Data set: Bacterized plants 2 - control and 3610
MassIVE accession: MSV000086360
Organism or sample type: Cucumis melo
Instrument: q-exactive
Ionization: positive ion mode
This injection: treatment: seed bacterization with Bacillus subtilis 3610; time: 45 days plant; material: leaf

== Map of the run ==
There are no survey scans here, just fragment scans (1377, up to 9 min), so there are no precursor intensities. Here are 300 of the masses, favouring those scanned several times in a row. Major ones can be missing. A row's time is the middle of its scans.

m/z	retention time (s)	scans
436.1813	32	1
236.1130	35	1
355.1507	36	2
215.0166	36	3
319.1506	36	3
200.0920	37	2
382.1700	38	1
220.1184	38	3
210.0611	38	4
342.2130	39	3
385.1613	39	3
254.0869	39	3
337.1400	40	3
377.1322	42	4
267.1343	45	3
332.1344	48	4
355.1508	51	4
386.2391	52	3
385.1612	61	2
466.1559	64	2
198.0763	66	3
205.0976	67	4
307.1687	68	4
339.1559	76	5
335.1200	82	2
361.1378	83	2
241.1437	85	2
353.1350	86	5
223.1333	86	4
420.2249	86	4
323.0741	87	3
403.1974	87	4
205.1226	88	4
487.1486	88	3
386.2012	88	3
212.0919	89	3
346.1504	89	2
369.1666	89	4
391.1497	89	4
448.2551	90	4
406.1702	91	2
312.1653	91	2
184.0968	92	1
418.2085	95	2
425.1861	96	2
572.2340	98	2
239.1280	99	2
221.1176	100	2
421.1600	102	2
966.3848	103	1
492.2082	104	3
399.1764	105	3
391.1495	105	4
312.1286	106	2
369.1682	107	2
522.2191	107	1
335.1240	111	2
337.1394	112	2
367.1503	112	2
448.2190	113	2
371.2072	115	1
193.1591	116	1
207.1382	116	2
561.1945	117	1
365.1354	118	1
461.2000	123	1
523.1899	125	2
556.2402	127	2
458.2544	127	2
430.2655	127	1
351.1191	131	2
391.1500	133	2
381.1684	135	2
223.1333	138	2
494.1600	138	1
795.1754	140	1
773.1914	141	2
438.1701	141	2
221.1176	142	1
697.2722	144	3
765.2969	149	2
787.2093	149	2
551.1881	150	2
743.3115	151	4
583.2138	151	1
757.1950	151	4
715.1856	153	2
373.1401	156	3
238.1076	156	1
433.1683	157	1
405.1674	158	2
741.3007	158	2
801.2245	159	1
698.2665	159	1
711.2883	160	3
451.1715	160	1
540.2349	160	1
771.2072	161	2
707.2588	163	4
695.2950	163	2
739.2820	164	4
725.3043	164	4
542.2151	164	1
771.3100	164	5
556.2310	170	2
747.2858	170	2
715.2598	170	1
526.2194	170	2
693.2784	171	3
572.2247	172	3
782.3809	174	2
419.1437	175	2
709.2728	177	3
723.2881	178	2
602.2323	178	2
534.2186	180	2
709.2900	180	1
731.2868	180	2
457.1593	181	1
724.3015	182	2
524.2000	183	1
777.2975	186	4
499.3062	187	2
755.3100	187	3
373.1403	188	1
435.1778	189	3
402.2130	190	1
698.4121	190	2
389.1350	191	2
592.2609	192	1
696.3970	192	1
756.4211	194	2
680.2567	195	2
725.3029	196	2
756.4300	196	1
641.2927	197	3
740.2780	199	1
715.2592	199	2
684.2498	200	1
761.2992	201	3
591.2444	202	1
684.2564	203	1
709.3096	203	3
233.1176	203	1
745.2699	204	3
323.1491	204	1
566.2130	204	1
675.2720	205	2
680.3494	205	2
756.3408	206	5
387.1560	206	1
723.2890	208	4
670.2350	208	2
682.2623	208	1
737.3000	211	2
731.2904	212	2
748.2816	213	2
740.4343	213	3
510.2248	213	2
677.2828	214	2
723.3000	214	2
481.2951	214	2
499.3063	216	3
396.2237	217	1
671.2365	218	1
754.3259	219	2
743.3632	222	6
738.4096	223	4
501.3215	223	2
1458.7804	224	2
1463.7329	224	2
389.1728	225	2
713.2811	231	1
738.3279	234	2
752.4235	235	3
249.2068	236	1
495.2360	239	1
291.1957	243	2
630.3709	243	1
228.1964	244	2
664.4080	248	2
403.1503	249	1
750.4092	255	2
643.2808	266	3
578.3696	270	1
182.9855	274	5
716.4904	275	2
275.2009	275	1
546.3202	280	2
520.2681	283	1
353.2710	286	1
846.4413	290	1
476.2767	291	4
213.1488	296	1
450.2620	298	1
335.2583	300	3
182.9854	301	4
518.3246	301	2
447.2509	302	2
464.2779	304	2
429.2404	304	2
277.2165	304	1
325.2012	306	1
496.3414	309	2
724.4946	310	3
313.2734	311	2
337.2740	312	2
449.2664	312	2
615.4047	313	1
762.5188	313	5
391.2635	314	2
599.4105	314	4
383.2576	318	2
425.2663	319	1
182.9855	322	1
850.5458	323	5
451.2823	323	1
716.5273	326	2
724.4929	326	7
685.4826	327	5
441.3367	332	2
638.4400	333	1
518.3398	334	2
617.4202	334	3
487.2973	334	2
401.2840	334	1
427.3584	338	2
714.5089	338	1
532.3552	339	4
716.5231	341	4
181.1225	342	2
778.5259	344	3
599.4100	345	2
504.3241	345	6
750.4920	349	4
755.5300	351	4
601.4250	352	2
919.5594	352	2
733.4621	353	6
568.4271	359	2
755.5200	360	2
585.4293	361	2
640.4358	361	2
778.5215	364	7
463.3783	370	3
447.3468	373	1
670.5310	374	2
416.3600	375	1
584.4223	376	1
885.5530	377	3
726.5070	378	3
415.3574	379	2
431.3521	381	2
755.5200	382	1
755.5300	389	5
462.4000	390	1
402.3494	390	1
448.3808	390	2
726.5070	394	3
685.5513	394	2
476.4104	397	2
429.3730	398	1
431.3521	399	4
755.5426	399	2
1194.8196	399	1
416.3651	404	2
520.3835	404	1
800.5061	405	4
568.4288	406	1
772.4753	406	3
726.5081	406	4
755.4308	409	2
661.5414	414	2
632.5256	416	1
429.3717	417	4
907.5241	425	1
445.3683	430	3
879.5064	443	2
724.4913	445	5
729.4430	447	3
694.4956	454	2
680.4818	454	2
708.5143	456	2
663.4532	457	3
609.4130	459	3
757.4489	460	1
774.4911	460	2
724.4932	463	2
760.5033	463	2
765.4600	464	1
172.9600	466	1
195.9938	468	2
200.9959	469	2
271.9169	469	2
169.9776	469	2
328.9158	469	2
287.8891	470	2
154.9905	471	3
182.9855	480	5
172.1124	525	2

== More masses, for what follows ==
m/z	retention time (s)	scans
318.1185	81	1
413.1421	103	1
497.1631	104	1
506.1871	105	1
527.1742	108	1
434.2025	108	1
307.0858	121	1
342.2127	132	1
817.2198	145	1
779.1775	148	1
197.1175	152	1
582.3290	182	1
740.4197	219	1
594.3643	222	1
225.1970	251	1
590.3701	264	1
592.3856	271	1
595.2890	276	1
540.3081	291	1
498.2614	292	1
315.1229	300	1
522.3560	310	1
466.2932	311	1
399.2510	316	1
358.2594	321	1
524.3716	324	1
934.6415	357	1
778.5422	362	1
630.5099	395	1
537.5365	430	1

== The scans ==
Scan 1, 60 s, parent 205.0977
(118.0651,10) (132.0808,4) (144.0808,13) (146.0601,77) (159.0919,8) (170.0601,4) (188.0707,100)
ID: C11H12N2O2, seen as [M+H]+. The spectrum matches Tryptophan, NC(Cc1c[nH]c2ccccc12)C(=O)O (MSI level 2). The isomer O=C(O)CNCc1c[nH]c2ccccc12 fits about as well.
Fragment ions:
188.0707 C11H10NO2+ (loss of NH3)
170.0601 C11H8NO+ (loss of H2O + NH3)
159.0919 C10H11N2+ (loss of CH2O2)
146.0601 C9H8NO+ (loss of C2H5NO)
144.0808 C10H10N+ (loss of CH3NO2)
132.0808 C9H10N+ (loss of C2H3NO2)
118.0651 C8H8N+ (loss of C3H5NO2)

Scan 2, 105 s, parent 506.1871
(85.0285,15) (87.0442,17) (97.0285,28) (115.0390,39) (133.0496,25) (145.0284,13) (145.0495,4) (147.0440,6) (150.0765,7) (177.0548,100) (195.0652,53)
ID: [M+NH4]+ of C21H28O13; probably COc1cc(C=CC(=O)O)ccc1OC1OC(CO)C(O)C(O)C1OC1OCC(O)(CO)C1O or a near isomer.
Fragment ions:
195.0652 C10H11O4+
177.0548 C10H9O3+
150.0765 C5H12NO4+
147.0440 C9H7O2+
145.0495 C6H9O4+
145.0284 C9H5O2+
133.0496 C5H9O4+
115.0390 C5H7O3+
97.0285 C5H5O2+
87.0442 C4H7O2+
85.0285 C4H5O2+
Candidates for C21H28O13 [M+NH4]+, with the chance of each:
COc1cc(C=CC(=O)O)ccc1OC1OC(CO)C(O)C(O)C1OC1OCC(O)(CO)C1O: 24%
other: 76%

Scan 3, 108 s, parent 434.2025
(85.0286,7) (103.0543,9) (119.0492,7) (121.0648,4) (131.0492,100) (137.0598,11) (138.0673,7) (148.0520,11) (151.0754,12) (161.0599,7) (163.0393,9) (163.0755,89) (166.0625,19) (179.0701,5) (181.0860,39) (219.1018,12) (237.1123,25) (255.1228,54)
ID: [M+NH4]+ of C19H28O10; a weak lead is COc1cc(C=CCO)ccc1OC(CO)COC1OC(CO)C(O)C(O)C1O or something close to it.
Fragment ions:
255.1228 C13H19O5+
237.1123 C13H17O4+
219.1018 C13H15O3+
181.0860 C10H13O3+
179.0701 C10H11O3+
166.0625 C9H10O3+•
163.0755 C10H11O2+
163.0393 C9H7O3+
161.0599 C10H9O2+
151.0754 C9H11O2+
148.0520 C9H8O2+•
137.0598 C8H9O2+
131.0492 C9H7O+
121.0648 C8H9O+
119.0492 C8H7O+
103.0543 C8H7+
85.0286 C4H5O2+
Candidates for C19H28O10 [M+NH4]+, with the chance of each:
COc1cc(C=CCO)ccc1OC(CO)COC1OC(CO)C(O)C(O)C1O: 28%
COc1cc(C=CCOC(CO)COC2OC(CO)C(O)C(O)C2O)ccc1O: 13%
other: 59%

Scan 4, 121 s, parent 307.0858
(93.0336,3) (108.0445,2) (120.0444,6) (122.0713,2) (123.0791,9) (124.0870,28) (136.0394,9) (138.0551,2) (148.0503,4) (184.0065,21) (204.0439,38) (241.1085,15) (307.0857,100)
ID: Likely Cc1cc(C)nc(NS(=O)(=O)c2ccc(NC=O)cc2)n1 (C13H14N4O3S, [M+H]+).
Fragment ions:
307.0857 C13H15N4O3S+ (precursor)
241.1085 C13H13N4O+ (loss of H2O2S)
204.0439 C6H10N3O3S+
184.0065 C7H6NO3S+
148.0503 C7H6N3O+
138.0551 C7H8NO2+
136.0394 C7H6NO2+
124.0870 C6H10N3+
123.0791 C6H9N3+•
122.0713 C6H8N3+
120.0444 C7H6NO+
108.0445 C6H6NO+
93.0336 C6H5O+
Candidates for C13H14N4O3S [M+H]+, with the chance of each:
Cc1cc(C)nc(NS(=O)(=O)c2ccc(NC=O)cc2)n1: 73%
other: 27%

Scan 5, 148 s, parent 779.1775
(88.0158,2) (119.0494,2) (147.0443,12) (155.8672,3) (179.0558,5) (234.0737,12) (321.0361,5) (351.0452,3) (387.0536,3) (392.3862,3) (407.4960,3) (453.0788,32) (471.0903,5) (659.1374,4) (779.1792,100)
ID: [M+Na]+ of C36H36O18: Isoorientin 2''-[p-coumaroyl-(->6)-glucoside], O=C(C=Cc1ccc(O)cc1)OCC1OC(OC2C(c3c(O)cc4oc(-c5ccc(O)c(O)c5)cc(=O)c4c3O)OC(CO)C(O)C2O)C(O)C(O)C1O, or an isomer much like it. Likely class: Flavonoids.
Fragment ions:
779.1792 C36H36NaO18+ (precursor)
659.1374 C32H28NaO14+
471.0903 C21H20NaO11+
453.0788 C21H18NaO10+
387.0536 C13H16NaO12+
179.0558 C6H11O6+
147.0443 C9H7O2+
119.0494 C8H7O+
Candidates for C36H36O18 [M+Na]+, with the chance of each:
Isoorientin 2''-[p-coumaroyl-(->6)-glucoside], O=C(C=Cc1ccc(O)cc1)OCC1OC(OC2C(c3c(O)cc4oc(-c5ccc(O)c(O)c5)cc(=O)c4c3O)OC(CO)C(O)C2O)C(O)C(O)C1O: 24%
other: 76%

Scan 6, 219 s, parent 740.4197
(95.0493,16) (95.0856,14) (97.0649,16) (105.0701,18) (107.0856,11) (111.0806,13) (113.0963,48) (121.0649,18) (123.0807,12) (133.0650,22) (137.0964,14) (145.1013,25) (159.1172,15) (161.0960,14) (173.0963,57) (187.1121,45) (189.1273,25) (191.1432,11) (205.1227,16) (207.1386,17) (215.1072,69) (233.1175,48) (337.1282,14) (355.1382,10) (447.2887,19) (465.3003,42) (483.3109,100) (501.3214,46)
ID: [M+NH4]+ of C38H58O13; probably Arvenin II, CC(=O)OC(C)(C)CCC(=O)C(C)(O)C1C(O)CC2(C)C3CC=C4C(CC(OC5OC(CO)C(O)C(O)C5O)C(=O)C4(C)C)C3(C)C(=O)CC12C or a near isomer.
Fragment ions:
501.3214 C30H45O6+
483.3109 C30H43O5+
355.1382 C17H23O8+
337.1282 C17H21O7+
233.1175 C14H17O3+
215.1072 C14H15O2+
207.1386 C13H19O2+
205.1227 C13H17O2+
191.1432 C13H19O+
189.1273 C13H17O+
187.1121 C13H15O+
173.0963 C12H13O+
161.0960 C11H13O+
159.1172 C12H15+
145.1013 C11H13+
137.0964 C9H13O+
133.0650 C9H9O+
123.0807 C8H11O+
121.0649 C8H9O+
113.0963 C7H13O+
111.0806 C7H11O+
107.0856 C8H11+
105.0701 C8H9+
97.0649 C6H9O+
95.0856 C7H11+
95.0493 C6H7O+

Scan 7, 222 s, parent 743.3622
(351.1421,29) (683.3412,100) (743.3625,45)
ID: [M+Na]+ of C38H56O13; probably Cucurbitacin B 2-O-beta-D-glucoside, CC(=O)OC(C)(C)C=CC(=O)C(C)(O)C1C(O)CC2(C)C3CC=C4C(CC(OC5OC(CO)C(O)C(O)C5O)C(=O)C4(C)C)C3(C)C(=O)CC12C or a near isomer.
Fragment ions:
743.3625 C38H56NaO13+ (precursor)
683.3412 C36H52NaO11+ (loss of C2H4O2)
351.1421 C16H24NaO7+
Candidates for C38H56O13 [M+Na]+, with the chance of each:
Cucurbitacin B 2-O-beta-D-glucoside, CC(=O)OC(C)(C)C=CC(=O)C(C)(O)C1C(O)CC2(C)C3CC=C4C(CC(OC5OC(CO)C(O)C(O)C5O)C(=O)C4(C)C)C3(C)C(=O)CC12C: 49%
CC(=O)OC(C)(C)C=CC(=O)C(C)(O)C1C(OC2OC(CO)C(O)C(O)C2O)CC2(C)C3CC=C4C(CC(O)C(=O)C4(C)C)C3(C)C(=O)CC12C: 5%
CC(=O)OC(C)(C)C=CC(=O)C(C)(O)C1C(O)CC2(C)C3CC=C4C(CC5OC6OC(CO)C(O)C(O)C6OC5(O)C4(C)C)C3(C)C(=O)CC12C: 5%
other: 41%

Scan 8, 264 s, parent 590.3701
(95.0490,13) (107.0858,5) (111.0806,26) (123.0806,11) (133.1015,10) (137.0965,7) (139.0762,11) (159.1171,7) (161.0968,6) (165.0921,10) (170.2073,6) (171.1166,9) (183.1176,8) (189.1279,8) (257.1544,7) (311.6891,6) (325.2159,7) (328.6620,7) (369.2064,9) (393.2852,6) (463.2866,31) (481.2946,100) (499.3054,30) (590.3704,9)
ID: Tentatively CCC(=O)OC(C)(C)C=CC(=O)C(C)(O)C1C(O)CC2(C)C3CC=C4C(CC(O)C(=O)C4(C)C)C3(C)C(=O)CC12C (C33H48O8, [M+NH4]+).
Fragment ions:
590.3704 C33H52NO8+ (precursor)
499.3054 C30H43O6+ (loss of C3H9NO2)
481.2946 C30H41O5+
393.2852 C20H41O7+
369.2064 C23H29O4+
325.2159 C22H29O2+
257.1544 C17H21O2+
189.1279 C13H17O+
183.1176 C14H15+
171.1166 C13H15+
165.0921 C10H13O2+
161.0968 C11H13O+
159.1171 C12H15+
139.0762 C8H11O2+
137.0965 C9H13O+
133.1015 C10H13+
123.0806 C8H11O+
111.0806 C7H11O+
107.0858 C8H11+
95.0490 C6H7O+
Candidates for C33H48O8 [M+NH4]+, with the chance of each:
CCC(=O)OC(C)(C)C=CC(=O)C(C)(O)C1C(O)CC2(C)C3CC=C4C(CC(O)C(=O)C4(C)C)C3(C)C(=O)CC12C: 58%
other: 42%

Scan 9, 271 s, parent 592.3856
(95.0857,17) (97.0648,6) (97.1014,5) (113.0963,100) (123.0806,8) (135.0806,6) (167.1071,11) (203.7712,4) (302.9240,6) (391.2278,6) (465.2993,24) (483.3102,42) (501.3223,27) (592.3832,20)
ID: Tentatively CCC(=O)OC(C)(C)CCC(=O)C(C)(O)C1C(O)CC2(C)C3CC=C4C(CC(O)C(=O)C4(C)C)C3(C)C(=O)CC12C (C33H50O8, [M+NH4]+).
Fragment ions:
592.3832 C33H54NO8+ (precursor)
501.3223 C30H45O6+ (loss of C3H9NO2)
483.3102 C30H43O5+
465.2993 C30H41O4+
167.1071 C10H15O2+
135.0806 C9H11O+
123.0806 C8H11O+
113.0963 C7H13O+
97.1014 C7H13+
97.0648 C6H9O+
95.0857 C7H11+
Candidates for C33H50O8 [M+NH4]+, with the chance of each:
CCC(=O)OC(C)(C)CCC(=O)C(C)(O)C1C(O)CC2(C)C3CC=C4C(CC(O)C(=O)C4(C)C)C3(C)C(=O)CC12C: 65%
other: 35%

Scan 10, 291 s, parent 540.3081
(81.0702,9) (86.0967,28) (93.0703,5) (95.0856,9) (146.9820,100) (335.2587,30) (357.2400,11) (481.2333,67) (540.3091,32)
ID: A weak lead: LPC 18:3, C26H48NO7P, [M+Na]+.
Fragment ions:
540.3091 C26H48NNaO7P+ (precursor)
481.2333 C23H39NaO7P+ (loss of C3H9N)
335.2587 C21H35O3+
146.9820 C2H5NaO4P+
95.0856 C7H11+
93.0703 C7H9+
86.0967 C5H12N+
81.0702 C6H9+

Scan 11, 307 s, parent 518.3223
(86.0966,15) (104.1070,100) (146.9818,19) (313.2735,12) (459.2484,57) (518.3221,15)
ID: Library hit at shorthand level: LPC 16:0 | C24H50NO7P | [M+Na]+. The spectrum gives chain length, not branching or attachment site.
Fragment ions:
518.3221 C24H50NNaO7P+ (precursor)
459.2484 C21H41NaO7P+ (loss of C3H9N)
313.2735 C19H37O3+
146.9818 C2H5NaO4P+
104.1070 C5H14NO+
86.0966 C5H12N+

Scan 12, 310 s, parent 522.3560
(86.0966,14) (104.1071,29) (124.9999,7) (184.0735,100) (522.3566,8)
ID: Lipid: LPC 18:1 (C26H52NO7P, [M+H]+).
Fragment ions:
522.3566 C26H53NO7P+ (precursor)
184.0735 C5H15NO4P+
124.9999 C2H6O4P+
104.1071 C5H14NO+
86.0966 C5H12N+

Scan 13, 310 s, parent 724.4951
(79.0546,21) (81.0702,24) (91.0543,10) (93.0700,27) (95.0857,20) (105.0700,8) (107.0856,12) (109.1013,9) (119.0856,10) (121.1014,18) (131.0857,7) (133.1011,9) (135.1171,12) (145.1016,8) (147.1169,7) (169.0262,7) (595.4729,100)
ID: [M+NH4]+ of C40H67O8P; probably CCC=CCC=CCC=CCCCCCCCC(=O)OCC(COP(=O)(O)OC)OC(=O)CCCCCCCC=CCC=CCC=CCC or a near isomer.
Fragment ions:
595.4729 C39H63O4+
169.0262 C4H10O5P+
147.1169 C11H15+
145.1016 C11H13+
135.1171 C10H15+
133.1011 C10H13+
131.0857 C10H11+
121.1014 C9H13+
119.0856 C9H11+
109.1013 C8H13+
107.0856 C8H11+
105.0700 C8H9+
95.0857 C7H11+
93.0700 C7H9+
91.0543 C7H7+
81.0702 C6H9+
79.0546 C6H7+

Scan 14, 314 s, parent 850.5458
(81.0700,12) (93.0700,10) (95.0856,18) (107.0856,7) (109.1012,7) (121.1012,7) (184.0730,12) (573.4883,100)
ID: PI 34:3, C43H77O13P, [M+NH4]+; phosphatidylinositol by its class-specific fragments.
Fragment ions:
573.4883 C37H65O4+
121.1012 C9H13+
109.1012 C8H13+
107.0856 C8H11+
95.0856 C7H11+
93.0700 C7H9+
81.0700 C6H9+

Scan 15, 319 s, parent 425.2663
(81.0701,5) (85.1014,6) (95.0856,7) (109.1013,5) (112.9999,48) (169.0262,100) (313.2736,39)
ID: [M+H]+ of C20H41O7P; a weak lead is CCCCCCCCCCCCCCCC(=O)OCC(O)COP(=O)(O)OC or something close to it. Likely class: Glycerophospholipids.
Fragment ions:
313.2736 C19H37O3+
169.0262 C4H10O5P+
112.9999 CH6O4P+
109.1013 C8H13+
95.0856 C7H11+
85.1014 C6H13+
81.0701 C6H9+

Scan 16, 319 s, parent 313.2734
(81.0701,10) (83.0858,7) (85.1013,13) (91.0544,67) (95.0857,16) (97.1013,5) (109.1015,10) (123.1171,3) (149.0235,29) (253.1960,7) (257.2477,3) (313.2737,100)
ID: Probably MG 16:0, C19H38O4, as [M+H-H2O]+.
Fragment ions:
313.2737 C19H37O3+ (precursor)
257.2477 C16H33O2+ (loss of C3H4O)
123.1171 C9H15+
109.1015 C8H13+
97.1013 C7H13+
95.0857 C7H11+
91.0544 C7H7+
85.1013 C6H13+
83.0858 C6H11+
81.0701 C6H9+

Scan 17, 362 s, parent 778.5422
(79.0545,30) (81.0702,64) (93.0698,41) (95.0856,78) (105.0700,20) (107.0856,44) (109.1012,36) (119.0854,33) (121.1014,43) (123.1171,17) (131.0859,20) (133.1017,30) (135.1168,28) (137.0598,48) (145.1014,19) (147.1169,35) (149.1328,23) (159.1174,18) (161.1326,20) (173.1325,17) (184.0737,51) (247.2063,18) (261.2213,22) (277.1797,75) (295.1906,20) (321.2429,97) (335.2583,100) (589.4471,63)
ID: PC 36:6, C44H76NO8P, [M+H]+; phosphatidylcholine by its class-specific fragments.
Fragment ions:
335.2583 C21H35O3+
321.2429 C20H33O3+
295.1906 C17H27O4+
277.1797 C17H25O3+
261.2213 C18H29O+
247.2063 C17H27O+
184.0737 C5H15NO4P+
173.1325 C13H17+
161.1326 C12H17+
159.1174 C12H15+
149.1328 C11H17+
147.1169 C11H15+
145.1014 C11H13+
137.0598 C8H9O2+
135.1168 C10H15+
133.1017 C10H13+
131.0859 C10H11+
123.1171 C9H15+
121.1014 C9H13+
119.0854 C9H11+
109.1012 C8H13+
107.0856 C8H11+
105.0700 C8H9+
95.0856 C7H11+
93.0698 C7H9+
81.0702 C6H9+
79.0545 C6H7+

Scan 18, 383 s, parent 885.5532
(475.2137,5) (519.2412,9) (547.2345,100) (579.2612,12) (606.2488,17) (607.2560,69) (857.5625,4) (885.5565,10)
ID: [M+H]+ of C55H72N4O6; a weak lead is Pheophytin-b, C=Cc1c(C)c2cc3nc(c4c5[nH]c(cc6nc(cc1[nH]2)C(C=O)=C6CC)c(C)c5C(=O)C4C(=O)OC)C(CCC(=O)OCC=C(C)CCCC(C)CCCC(C)CCCC(C)C)C3C or something close to it.
Fragment ions:
885.5565 C55H73N4O6+ (precursor)
607.2560 C35H35N4O6+
606.2488 C35H34N4O6+•
579.2612 C34H35N4O5+
547.2345 C33H31N4O4+
475.2137 C30H27N4O2+

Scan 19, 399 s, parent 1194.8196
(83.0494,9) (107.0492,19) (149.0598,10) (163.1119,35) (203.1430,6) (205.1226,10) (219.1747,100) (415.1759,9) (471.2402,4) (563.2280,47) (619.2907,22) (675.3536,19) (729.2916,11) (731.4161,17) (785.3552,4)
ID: Likely Antioxidant 1010, CC(C)(C)c1cc(CCC(=O)OCC(COC(=O)CCc2cc(C(C)(C)C)c(O)c(C(C)(C)C)c2)(COC(=O)CCc2cc(C(C)(C)C)c(O)c(C(C)(C)C)c2)COC(=O)CCc2cc(C(C)(C)C)c(O)c(C(C)(C)C)c2)cc(C(C)(C)C)c1O (C73H108O12, [M+NH4]+).
Fragment ions:
785.3552 C45H53O12+
731.4161 C44H59O9+
729.2916 C41H45O12+
675.3536 C40H51O9+
415.1759 C23H27O7+
219.1747 C15H23O+
205.1226 C13H17O2+
203.1430 C14H19O+
163.1119 C11H15O+
149.0598 C9H9O2+
107.0492 C7H7O+ hydroxybenzyl
83.0494 C5H7O+
Candidates for C73H108O12 [M+NH4]+, with the chance of each:
Antioxidant 1010, CC(C)(C)c1cc(CCC(=O)OCC(COC(=O)CCc2cc(C(C)(C)C)c(O)c(C(C)(C)C)c2)(COC(=O)CCc2cc(C(C)(C)C)c(O)c(C(C)(C)C)c2)COC(=O)CCc2cc(C(C)(C)C)c(O)c(C(C)(C)C)c2)cc(C(C)(C)C)c1O: 85%
other: 15%

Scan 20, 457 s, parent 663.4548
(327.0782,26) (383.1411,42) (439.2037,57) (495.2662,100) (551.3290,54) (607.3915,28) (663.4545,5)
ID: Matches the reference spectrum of Tris(2,4-di-tert-butylphenyl)phosphate. Formula C42H63O4P, ion [M+H]+, structure CC(C)(C)c1ccc(OP(=O)(Oc2ccc(C(C)(C)C)cc2C(C)(C)C)Oc2ccc(C(C)(C)C)cc2C(C)(C)C)c(C(C)(C)C)c1.
Fragment ions:
663.4545 C42H64O4P+ (precursor)
607.3915 C38H56O4P+ (loss of C4H8)
551.3290 C34H48O4P+
495.2662 C30H40O4P+
439.2037 C26H32O4P+
383.1411 C22H24O4P+

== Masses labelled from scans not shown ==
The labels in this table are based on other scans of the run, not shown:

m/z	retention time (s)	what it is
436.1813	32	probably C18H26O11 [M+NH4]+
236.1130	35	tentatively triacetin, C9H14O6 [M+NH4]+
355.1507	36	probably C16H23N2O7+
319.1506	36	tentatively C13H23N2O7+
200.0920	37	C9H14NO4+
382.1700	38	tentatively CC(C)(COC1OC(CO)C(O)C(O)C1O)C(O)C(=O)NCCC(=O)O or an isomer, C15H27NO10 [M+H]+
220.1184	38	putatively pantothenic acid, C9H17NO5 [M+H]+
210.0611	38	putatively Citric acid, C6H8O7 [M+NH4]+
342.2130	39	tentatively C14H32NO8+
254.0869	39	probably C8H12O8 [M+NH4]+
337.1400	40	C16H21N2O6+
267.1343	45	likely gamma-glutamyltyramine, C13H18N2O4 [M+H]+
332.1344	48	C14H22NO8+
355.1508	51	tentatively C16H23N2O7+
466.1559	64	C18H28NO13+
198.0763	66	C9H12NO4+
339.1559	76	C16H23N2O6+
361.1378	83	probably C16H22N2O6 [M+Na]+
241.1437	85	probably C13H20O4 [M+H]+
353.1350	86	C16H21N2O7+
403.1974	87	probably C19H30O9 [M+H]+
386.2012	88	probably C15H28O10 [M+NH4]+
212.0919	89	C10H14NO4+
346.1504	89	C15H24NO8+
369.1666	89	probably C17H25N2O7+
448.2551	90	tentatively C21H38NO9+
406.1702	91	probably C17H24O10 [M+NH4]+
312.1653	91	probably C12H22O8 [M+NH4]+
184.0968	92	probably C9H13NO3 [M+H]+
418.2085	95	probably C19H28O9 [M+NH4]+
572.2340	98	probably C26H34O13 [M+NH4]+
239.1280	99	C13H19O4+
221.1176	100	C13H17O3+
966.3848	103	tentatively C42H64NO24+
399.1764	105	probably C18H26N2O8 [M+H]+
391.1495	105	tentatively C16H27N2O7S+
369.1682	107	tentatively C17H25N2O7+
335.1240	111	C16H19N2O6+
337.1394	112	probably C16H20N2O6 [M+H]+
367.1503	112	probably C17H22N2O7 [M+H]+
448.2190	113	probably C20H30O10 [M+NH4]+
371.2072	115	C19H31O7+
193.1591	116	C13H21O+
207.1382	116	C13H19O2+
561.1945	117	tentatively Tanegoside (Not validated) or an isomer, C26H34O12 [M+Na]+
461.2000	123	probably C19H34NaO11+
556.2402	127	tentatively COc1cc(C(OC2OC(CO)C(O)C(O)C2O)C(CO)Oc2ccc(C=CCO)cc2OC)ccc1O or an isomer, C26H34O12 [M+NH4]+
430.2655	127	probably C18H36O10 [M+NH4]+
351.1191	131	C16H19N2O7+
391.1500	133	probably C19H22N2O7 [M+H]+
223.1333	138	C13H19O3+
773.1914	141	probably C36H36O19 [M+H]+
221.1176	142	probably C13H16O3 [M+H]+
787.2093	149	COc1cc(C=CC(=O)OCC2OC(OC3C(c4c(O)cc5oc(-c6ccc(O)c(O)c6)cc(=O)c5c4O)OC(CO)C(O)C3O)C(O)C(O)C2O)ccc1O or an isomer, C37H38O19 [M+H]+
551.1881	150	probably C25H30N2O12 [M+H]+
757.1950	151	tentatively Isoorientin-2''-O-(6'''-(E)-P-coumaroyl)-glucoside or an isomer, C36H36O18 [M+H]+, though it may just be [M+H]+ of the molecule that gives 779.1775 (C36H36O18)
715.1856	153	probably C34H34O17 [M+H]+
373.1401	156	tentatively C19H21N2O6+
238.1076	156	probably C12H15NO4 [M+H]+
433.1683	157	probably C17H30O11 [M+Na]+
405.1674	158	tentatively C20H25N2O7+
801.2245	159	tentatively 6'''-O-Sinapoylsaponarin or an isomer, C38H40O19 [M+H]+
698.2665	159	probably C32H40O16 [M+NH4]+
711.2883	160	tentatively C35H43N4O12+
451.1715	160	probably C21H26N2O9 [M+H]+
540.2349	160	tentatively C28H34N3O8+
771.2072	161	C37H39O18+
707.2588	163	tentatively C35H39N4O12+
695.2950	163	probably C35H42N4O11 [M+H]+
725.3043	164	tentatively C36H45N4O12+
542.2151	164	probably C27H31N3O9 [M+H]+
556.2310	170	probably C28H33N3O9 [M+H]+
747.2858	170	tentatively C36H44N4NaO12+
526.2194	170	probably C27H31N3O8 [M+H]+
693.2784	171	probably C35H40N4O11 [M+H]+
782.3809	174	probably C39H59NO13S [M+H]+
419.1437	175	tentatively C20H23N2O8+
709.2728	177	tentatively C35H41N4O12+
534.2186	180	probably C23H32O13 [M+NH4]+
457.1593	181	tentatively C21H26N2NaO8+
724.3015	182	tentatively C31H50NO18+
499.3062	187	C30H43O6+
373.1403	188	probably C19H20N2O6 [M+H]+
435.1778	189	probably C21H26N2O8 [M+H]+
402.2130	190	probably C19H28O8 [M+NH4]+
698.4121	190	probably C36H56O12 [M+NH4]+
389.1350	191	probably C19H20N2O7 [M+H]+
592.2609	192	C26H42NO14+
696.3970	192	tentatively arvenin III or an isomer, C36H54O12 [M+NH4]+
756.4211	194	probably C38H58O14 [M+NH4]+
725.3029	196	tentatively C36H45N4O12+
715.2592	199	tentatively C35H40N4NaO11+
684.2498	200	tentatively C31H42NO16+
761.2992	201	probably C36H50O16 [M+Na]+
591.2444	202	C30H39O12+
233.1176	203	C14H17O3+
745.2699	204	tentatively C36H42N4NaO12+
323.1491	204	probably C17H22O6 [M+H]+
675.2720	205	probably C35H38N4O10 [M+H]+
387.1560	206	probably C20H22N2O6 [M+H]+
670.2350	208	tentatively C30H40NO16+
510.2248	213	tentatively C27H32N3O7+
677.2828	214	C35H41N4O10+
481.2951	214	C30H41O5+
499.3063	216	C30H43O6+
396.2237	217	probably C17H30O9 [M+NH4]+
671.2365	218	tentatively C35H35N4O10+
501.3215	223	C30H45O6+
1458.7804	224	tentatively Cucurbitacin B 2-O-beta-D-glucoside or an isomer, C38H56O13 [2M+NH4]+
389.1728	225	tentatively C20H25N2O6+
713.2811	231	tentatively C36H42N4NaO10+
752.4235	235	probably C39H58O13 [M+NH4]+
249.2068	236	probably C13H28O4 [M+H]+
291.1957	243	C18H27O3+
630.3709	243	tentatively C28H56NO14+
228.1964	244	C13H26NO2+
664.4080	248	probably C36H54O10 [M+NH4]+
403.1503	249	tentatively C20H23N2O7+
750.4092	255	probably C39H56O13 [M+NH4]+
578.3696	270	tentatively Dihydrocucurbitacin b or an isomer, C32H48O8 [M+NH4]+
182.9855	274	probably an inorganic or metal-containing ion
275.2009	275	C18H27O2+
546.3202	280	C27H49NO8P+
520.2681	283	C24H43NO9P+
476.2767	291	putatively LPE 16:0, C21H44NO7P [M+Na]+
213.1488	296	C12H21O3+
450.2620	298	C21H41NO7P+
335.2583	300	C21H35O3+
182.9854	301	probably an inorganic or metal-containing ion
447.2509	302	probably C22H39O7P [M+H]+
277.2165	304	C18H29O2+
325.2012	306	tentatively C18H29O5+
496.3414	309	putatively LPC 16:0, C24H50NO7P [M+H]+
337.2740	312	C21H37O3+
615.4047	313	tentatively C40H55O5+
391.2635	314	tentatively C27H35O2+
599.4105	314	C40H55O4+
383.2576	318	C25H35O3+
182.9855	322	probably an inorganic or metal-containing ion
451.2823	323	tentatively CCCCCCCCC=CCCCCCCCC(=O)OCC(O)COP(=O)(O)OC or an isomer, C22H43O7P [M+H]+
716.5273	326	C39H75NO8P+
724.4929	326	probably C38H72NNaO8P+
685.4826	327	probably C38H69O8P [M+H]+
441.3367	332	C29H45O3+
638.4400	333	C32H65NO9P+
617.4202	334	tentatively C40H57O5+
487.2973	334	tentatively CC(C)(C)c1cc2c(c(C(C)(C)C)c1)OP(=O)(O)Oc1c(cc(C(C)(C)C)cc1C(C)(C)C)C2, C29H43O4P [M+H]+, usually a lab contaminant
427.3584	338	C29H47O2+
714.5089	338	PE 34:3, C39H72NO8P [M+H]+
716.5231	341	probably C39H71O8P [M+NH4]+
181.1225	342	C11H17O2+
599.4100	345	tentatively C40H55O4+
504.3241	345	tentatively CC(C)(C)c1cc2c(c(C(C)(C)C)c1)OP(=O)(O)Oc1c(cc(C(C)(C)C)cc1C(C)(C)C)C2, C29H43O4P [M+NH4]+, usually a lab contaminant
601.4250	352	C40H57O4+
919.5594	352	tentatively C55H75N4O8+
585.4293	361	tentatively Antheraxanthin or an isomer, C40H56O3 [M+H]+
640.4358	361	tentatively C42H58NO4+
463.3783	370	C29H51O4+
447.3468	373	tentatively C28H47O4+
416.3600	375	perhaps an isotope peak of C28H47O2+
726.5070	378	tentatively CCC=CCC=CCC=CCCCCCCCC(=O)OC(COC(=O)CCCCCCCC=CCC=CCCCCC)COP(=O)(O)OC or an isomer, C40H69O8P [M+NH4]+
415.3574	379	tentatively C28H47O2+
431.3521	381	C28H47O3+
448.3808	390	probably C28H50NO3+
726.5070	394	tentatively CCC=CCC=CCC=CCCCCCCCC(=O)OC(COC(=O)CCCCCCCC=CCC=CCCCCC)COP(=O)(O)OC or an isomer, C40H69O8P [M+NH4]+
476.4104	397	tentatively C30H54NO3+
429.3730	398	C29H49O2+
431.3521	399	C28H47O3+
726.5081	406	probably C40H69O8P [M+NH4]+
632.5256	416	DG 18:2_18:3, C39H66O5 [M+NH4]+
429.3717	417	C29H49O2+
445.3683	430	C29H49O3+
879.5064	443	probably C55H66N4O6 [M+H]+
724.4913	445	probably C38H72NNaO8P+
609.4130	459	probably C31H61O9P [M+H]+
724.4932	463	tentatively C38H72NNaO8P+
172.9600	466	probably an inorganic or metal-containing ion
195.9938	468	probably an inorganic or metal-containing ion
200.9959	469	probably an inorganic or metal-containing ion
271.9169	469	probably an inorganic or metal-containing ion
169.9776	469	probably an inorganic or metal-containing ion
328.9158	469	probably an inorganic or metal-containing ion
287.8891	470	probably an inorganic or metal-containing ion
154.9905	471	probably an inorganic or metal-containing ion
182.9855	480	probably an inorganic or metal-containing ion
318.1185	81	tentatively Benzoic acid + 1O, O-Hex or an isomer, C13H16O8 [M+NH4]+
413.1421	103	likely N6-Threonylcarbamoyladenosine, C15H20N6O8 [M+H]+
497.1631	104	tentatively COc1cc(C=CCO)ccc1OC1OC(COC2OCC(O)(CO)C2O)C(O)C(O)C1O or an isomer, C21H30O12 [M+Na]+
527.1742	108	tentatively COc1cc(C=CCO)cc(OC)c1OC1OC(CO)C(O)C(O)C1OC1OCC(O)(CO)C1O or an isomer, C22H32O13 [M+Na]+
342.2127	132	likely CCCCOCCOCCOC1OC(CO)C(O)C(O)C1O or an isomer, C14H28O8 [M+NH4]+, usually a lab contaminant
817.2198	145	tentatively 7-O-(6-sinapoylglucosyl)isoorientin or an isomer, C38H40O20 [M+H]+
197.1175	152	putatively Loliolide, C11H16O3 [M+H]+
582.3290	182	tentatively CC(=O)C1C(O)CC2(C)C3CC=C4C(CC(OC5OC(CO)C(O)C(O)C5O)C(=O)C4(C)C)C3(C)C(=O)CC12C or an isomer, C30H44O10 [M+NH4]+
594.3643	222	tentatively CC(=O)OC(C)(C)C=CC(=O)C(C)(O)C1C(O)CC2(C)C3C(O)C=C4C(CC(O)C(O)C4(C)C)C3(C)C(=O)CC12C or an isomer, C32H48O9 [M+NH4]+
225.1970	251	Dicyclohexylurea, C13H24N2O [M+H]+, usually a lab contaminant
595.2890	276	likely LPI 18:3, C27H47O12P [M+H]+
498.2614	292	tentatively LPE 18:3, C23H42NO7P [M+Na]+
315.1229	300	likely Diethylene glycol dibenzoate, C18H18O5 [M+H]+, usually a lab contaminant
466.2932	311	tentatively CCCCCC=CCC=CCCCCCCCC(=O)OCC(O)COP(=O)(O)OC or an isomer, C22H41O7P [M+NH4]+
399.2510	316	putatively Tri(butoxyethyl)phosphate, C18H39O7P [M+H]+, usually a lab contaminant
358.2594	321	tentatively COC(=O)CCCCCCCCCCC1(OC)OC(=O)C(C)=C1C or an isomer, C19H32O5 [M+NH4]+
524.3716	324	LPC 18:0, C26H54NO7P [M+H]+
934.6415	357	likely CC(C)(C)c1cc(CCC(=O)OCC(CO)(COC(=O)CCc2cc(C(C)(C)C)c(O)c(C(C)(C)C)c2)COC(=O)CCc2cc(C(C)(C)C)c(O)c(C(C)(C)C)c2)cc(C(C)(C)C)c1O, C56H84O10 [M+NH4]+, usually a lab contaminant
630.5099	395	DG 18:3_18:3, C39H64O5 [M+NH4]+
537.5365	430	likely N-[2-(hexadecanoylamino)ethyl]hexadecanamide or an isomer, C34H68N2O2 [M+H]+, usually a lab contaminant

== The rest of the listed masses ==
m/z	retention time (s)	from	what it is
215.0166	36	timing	probably [M+Na]+ of the molecule that gives 210.0611 (putatively Citric acid)
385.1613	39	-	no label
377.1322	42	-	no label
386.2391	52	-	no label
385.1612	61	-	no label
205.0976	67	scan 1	putatively Tryptophan or an isomer, C11H12N2O2 [M+H]+
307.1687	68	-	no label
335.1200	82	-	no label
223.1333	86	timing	probably [M+H-H2O]+ of the molecule that gives 241.1437 (C13H20O4)
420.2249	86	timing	probably [M+NH4]+ of the molecule that gives 403.1974 (C19H30O9)
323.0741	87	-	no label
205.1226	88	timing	probably [M+H-2H2O]+ of the molecule that gives 241.1437 (C13H20O4)
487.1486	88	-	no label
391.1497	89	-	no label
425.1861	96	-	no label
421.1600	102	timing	probably [M+Na]+ of the molecule that gives 399.1764 (C18H26N2O8)
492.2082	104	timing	probably [M+NH4]+ of the molecule that gives 497.1631 (C21H30O12)
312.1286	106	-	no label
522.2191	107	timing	probably [M+NH4]+ of the molecule that gives 527.1742 (C22H32O13)
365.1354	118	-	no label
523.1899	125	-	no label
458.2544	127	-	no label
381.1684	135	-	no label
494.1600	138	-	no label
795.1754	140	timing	probably [M+Na]+ of the molecule that gives 773.1914 (C36H36O19)
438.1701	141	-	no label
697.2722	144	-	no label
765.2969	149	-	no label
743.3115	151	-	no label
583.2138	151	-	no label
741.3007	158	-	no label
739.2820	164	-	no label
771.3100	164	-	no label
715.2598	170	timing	probably [M+Na]+ of the molecule that gives 693.2784 (C35H40N4O11)
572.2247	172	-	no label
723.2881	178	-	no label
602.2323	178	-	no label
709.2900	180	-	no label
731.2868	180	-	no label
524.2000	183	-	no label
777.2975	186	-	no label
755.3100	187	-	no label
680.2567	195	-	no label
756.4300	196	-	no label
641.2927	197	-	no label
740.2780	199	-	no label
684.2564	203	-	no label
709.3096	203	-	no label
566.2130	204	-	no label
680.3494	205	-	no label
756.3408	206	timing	probably [M+NH4]+ of the molecule that gives 761.2992 (C36H50O16)
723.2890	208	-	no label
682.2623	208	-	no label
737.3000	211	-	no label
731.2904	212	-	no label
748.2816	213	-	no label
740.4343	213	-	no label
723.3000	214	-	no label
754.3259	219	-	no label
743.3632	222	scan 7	likely Cucurbitacin B 2-O-beta-D-glucoside or an isomer, C38H56O13 [M+Na]+
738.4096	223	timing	probably [M+NH4]+ of the molecule that gives 743.3632 (likely Cucurbitacin B 2-O-beta-D-glucoside or an isomer)
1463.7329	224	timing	probably [2M+Na]+ of the molecule that gives 743.3632 (likely Cucurbitacin B 2-O-beta-D-glucoside or an isomer)
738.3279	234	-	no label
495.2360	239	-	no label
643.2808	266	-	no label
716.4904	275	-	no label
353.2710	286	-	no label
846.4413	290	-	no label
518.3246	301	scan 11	putatively LPC 16:0, C24H50NO7P [M+Na]+
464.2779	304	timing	probably [M+NH4]+ of the molecule that gives 447.2509 (C22H39O7P)
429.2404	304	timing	probably [M+H-H2O]+ of the molecule that gives 447.2509 (C22H39O7P)
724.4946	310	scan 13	likely CCC=CCC=CCC=CCCCCCCCC(=O)OCC(COP(=O)(O)OC)OC(=O)CCCCCCCC=CCC=CCC=CCC or an isomer, C40H67O8P [M+NH4]+
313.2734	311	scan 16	likely MG 16:0, C19H38O4 [M+H-H2O]+
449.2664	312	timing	probably [M+H]+ of the molecule that gives 466.2932 (tentatively CCCCCC=CCC=CCCCCCCCC(=O)OCC(O)COP(=O)(O)OC or an isomer)
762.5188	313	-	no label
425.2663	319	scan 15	tentatively CCCCCCCCCCCCCCCC(=O)OCC(O)COP(=O)(O)OC or an isomer, C20H41O7P [M+H]+
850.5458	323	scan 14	PI 34:3, C43H77O13P [M+NH4]+
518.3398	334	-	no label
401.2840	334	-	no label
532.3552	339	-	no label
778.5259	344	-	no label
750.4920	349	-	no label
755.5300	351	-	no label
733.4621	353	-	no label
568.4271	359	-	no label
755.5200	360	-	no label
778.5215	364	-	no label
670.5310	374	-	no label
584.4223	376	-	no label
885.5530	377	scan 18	tentatively Pheophytin-b or an isomer, C55H72N4O6 [M+H]+
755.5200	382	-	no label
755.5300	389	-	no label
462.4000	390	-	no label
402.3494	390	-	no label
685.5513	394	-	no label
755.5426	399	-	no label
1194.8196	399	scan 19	likely Antioxidant 1010, C73H108O12 [M+NH4]+, usually a lab contaminant
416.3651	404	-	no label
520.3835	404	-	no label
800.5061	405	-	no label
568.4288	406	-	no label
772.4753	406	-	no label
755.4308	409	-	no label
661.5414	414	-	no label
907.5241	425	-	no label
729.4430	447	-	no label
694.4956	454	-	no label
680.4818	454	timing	probably [M+NH4]+ of the molecule that gives 663.4532 (putatively Tris(2,4-di-tert-butylphenyl)phosphate), usually a lab contaminant
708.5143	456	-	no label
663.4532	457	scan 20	putatively Tris(2,4-di-tert-butylphenyl)phosphate, C42H63O4P [M+H]+, usually a lab contaminant
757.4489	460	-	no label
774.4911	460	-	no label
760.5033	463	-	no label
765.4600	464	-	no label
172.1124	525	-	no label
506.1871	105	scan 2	likely COc1cc(C=CC(=O)O)ccc1OC1OC(CO)C(O)C(O)C1OC1OCC(O)(CO)C1O or an isomer, C21H28O13 [M+NH4]+
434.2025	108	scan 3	tentatively COc1cc(C=CCO)ccc1OC(CO)COC1OC(CO)C(O)C(O)C1O or an isomer, C19H28O10 [M+NH4]+
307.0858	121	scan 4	likely Cc1cc(C)nc(NS(=O)(=O)c2ccc(NC=O)cc2)n1, C13H14N4O3S [M+H]+
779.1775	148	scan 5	Isoorientin 2''-[p-coumaroyl-(->6)-glucoside] or an isomer, C36H36O18 [M+Na]+
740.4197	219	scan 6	likely Arvenin II or an isomer, C38H58O13 [M+NH4]+
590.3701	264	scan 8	tentatively CCC(=O)OC(C)(C)C=CC(=O)C(C)(O)C1C(O)CC2(C)C3CC=C4C(CC(O)C(=O)C4(C)C)C3(C)C(=O)CC12C, C33H48O8 [M+NH4]+
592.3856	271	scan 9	tentatively CCC(=O)OC(C)(C)CCC(=O)C(C)(O)C1C(O)CC2(C)C3CC=C4C(CC(O)C(=O)C4(C)C)C3(C)C(=O)CC12C, C33H50O8 [M+NH4]+
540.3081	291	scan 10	tentatively LPC 18:3, C26H48NO7P [M+Na]+
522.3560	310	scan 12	LPC 18:1, C26H52NO7P [M+H]+
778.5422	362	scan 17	PC 36:6, C44H76NO8P [M+H]+

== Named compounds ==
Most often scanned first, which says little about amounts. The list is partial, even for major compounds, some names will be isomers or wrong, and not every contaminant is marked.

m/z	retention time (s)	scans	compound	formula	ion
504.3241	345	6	tentatively CC(C)(C)c1cc2c(c(C(C)(C)C)c1)OP(=O)(O)Oc1c(cc(C(C)(C)C)cc1C(C)(C)C)C2, usually a lab contaminant	C29H43O4P	[M+NH4]+
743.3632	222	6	likely Cucurbitacin B 2-O-beta-D-glucoside or an isomer	C38H56O13	[M+Na]+
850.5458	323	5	PI 34:3	C43H77O13P	[M+NH4]+
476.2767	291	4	putatively LPE 16:0	C21H44NO7P	[M+Na]+
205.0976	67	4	putatively Tryptophan or an isomer	C11H12N2O2	[M+H]+
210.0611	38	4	putatively Citric acid	C6H8O7	[M+NH4]+
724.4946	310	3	likely CCC=CCC=CCC=CCCCCCCCC(=O)OCC(COP(=O)(O)OC)OC(=O)CCCCCCCC=CCC=CCC=CCC or an isomer	C40H67O8P	[M+NH4]+
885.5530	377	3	tentatively Pheophytin-b or an isomer	C55H72N4O6	[M+H]+
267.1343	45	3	likely gamma-glutamyltyramine	C13H18N2O4	[M+H]+
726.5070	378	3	tentatively CCC=CCC=CCC=CCCCCCCCC(=O)OC(COC(=O)CCCCCCCC=CCC=CCCCCC)COP(=O)(O)OC or an isomer	C40H69O8P	[M+NH4]+
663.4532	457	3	putatively Tris(2,4-di-tert-butylphenyl)phosphate, usually a lab contaminant	C42H63O4P	[M+H]+
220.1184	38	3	putatively pantothenic acid	C9H17NO5	[M+H]+
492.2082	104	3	tentatively COc1cc(C=CCO)ccc1OC1OC(COC2OCC(O)(CO)C2O)C(O)C(O)C1O or an isomer	C21H30O12	probably [M+NH4]+
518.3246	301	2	putatively LPC 16:0	C24H50NO7P	[M+Na]+
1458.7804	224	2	tentatively Cucurbitacin B 2-O-beta-D-glucoside or an isomer	C38H56O13	[2M+NH4]+
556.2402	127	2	tentatively COc1cc(C(OC2OC(CO)C(O)C(O)C2O)C(CO)Oc2ccc(C=CCO)cc2OC)ccc1O or an isomer	C26H34O12	[M+NH4]+
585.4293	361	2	tentatively Antheraxanthin or an isomer	C40H56O3	[M+H]+
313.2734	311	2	likely MG 16:0	C19H38O4	[M+H-H2O]+
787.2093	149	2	COc1cc(C=CC(=O)OCC2OC(OC3C(c4c(O)cc5oc(-c6ccc(O)c(O)c6)cc(=O)c5c4O)OC(CO)C(O)C3O)C(O)C(O)C2O)ccc1O or an isomer	C37H38O19	[M+H]+
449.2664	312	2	tentatively CCCCCC=CCC=CCCCCCCCC(=O)OCC(O)COP(=O)(O)OC or an isomer	C22H41O7P	probably [M+H]+
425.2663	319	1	tentatively CCCCCCCCCCCCCCCC(=O)OCC(O)COP(=O)(O)OC or an isomer	C20H41O7P	[M+H]+
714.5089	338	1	PE 34:3	C39H72NO8P	[M+H]+
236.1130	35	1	tentatively triacetin	C9H14O6	[M+NH4]+
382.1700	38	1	tentatively CC(C)(COC1OC(CO)C(O)C(O)C1O)C(O)C(=O)NCCC(=O)O or an isomer	C15H27NO10	[M+H]+
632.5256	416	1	DG 18:2_18:3	C39H66O5	[M+NH4]+
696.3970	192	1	tentatively arvenin III or an isomer	C36H54O12	[M+NH4]+
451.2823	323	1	tentatively CCCCCCCCC=CCCCCCCCC(=O)OCC(O)COP(=O)(O)OC or an isomer	C22H43O7P	[M+H]+
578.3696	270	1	tentatively Dihydrocucurbitacin b or an isomer	C32H48O8	[M+NH4]+
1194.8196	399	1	likely Antioxidant 1010, usually a lab contaminant	C73H108O12	[M+NH4]+
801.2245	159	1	tentatively 6'''-O-Sinapoylsaponarin or an isomer	C38H40O19	[M+H]+
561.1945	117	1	tentatively Tanegoside (Not validated) or an isomer	C26H34O12	[M+Na]+
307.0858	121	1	likely Cc1cc(C)nc(NS(=O)(=O)c2ccc(NC=O)cc2)n1	C13H14N4O3S	[M+H]+
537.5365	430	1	likely N-[2-(hexadecanoylamino)ethyl]hexadecanamide or an isomer, usually a lab contaminant	C34H68N2O2	[M+H]+
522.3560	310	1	LPC 18:1	C26H52NO7P	[M+H]+
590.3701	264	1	tentatively CCC(=O)OC(C)(C)C=CC(=O)C(C)(O)C1C(O)CC2(C)C3CC=C4C(CC(O)C(=O)C4(C)C)C3(C)C(=O)CC12C	C33H48O8	[M+NH4]+
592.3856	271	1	tentatively CCC(=O)OC(C)(C)CCC(=O)C(C)(O)C1C(O)CC2(C)C3CC=C4C(CC(O)C(=O)C4(C)C)C3(C)C(=O)CC12C	C33H50O8	[M+NH4]+
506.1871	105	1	likely COc1cc(C=CC(=O)O)ccc1OC1OC(CO)C(O)C(O)C1OC1OCC(O)(CO)C1O or an isomer	C21H28O13	[M+NH4]+
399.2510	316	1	putatively Tri(butoxyethyl)phosphate, usually a lab contaminant	C18H39O7P	[M+H]+
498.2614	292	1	tentatively LPE 18:3	C23H42NO7P	[M+Na]+
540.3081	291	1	tentatively LPC 18:3	C26H48NO7P	[M+Na]+
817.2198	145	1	tentatively 7-O-(6-sinapoylglucosyl)isoorientin or an isomer	C38H40O20	[M+H]+
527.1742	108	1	tentatively COc1cc(C=CCO)cc(OC)c1OC1OC(CO)C(O)C(O)C1OC1OCC(O)(CO)C1O or an isomer	C22H32O13	[M+Na]+
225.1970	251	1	Dicyclohexylurea, usually a lab contaminant	C13H24N2O	[M+H]+
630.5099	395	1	DG 18:3_18:3	C39H64O5	[M+NH4]+
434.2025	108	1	tentatively COc1cc(C=CCO)ccc1OC(CO)COC1OC(CO)C(O)C(O)C1O or an isomer	C19H28O10	[M+NH4]+
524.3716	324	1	LPC 18:0	C26H54NO7P	[M+H]+
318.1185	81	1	tentatively Benzoic acid + 1O, O-Hex or an isomer	C13H16O8	[M+NH4]+
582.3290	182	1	tentatively CC(=O)C1C(O)CC2(C)C3CC=C4C(CC(OC5OC(CO)C(O)C(O)C5O)C(=O)C4(C)C)C3(C)C(=O)CC12C or an isomer	C30H44O10	[M+NH4]+
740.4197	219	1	likely Arvenin II or an isomer	C38H58O13	[M+NH4]+
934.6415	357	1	likely CC(C)(C)c1cc(CCC(=O)OCC(CO)(COC(=O)CCc2cc(C(C)(C)C)c(O)c(C(C)(C)C)c2)COC(=O)CCc2cc(C(C)(C)C)c(O)c(C(C)(C)C)c2)cc(C(C)(C)C)c1O, usually a lab contaminant	C56H84O10	[M+NH4]+
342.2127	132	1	likely CCCCOCCOCCOC1OC(CO)C(O)C(O)C1O or an isomer, usually a lab contaminant	C14H28O8	[M+NH4]+
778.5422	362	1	PC 36:6	C44H76NO8P	[M+H]+
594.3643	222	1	tentatively CC(=O)OC(C)(C)C=CC(=O)C(C)(O)C1C(O)CC2(C)C3C(O)C=C4C(CC(O)C(O)C4(C)C)C3(C)C(=O)CC12C or an isomer	C32H48O9	[M+NH4]+
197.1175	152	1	putatively Loliolide	C11H16O3	[M+H]+
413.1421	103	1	likely N6-Threonylcarbamoyladenosine	C15H20N6O8	[M+H]+
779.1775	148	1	Isoorientin 2''-[p-coumaroyl-(->6)-glucoside] or an isomer	C36H36O18	[M+Na]+
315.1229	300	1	likely Diethylene glycol dibenzoate, usually a lab contaminant	C18H18O5	[M+H]+
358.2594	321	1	tentatively COC(=O)CCCCCCCCCCC1(OC)OC(=O)C(C)=C1C or an isomer	C19H32O5	[M+NH4]+
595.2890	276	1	likely LPI 18:3	C27H47O12P	[M+H]+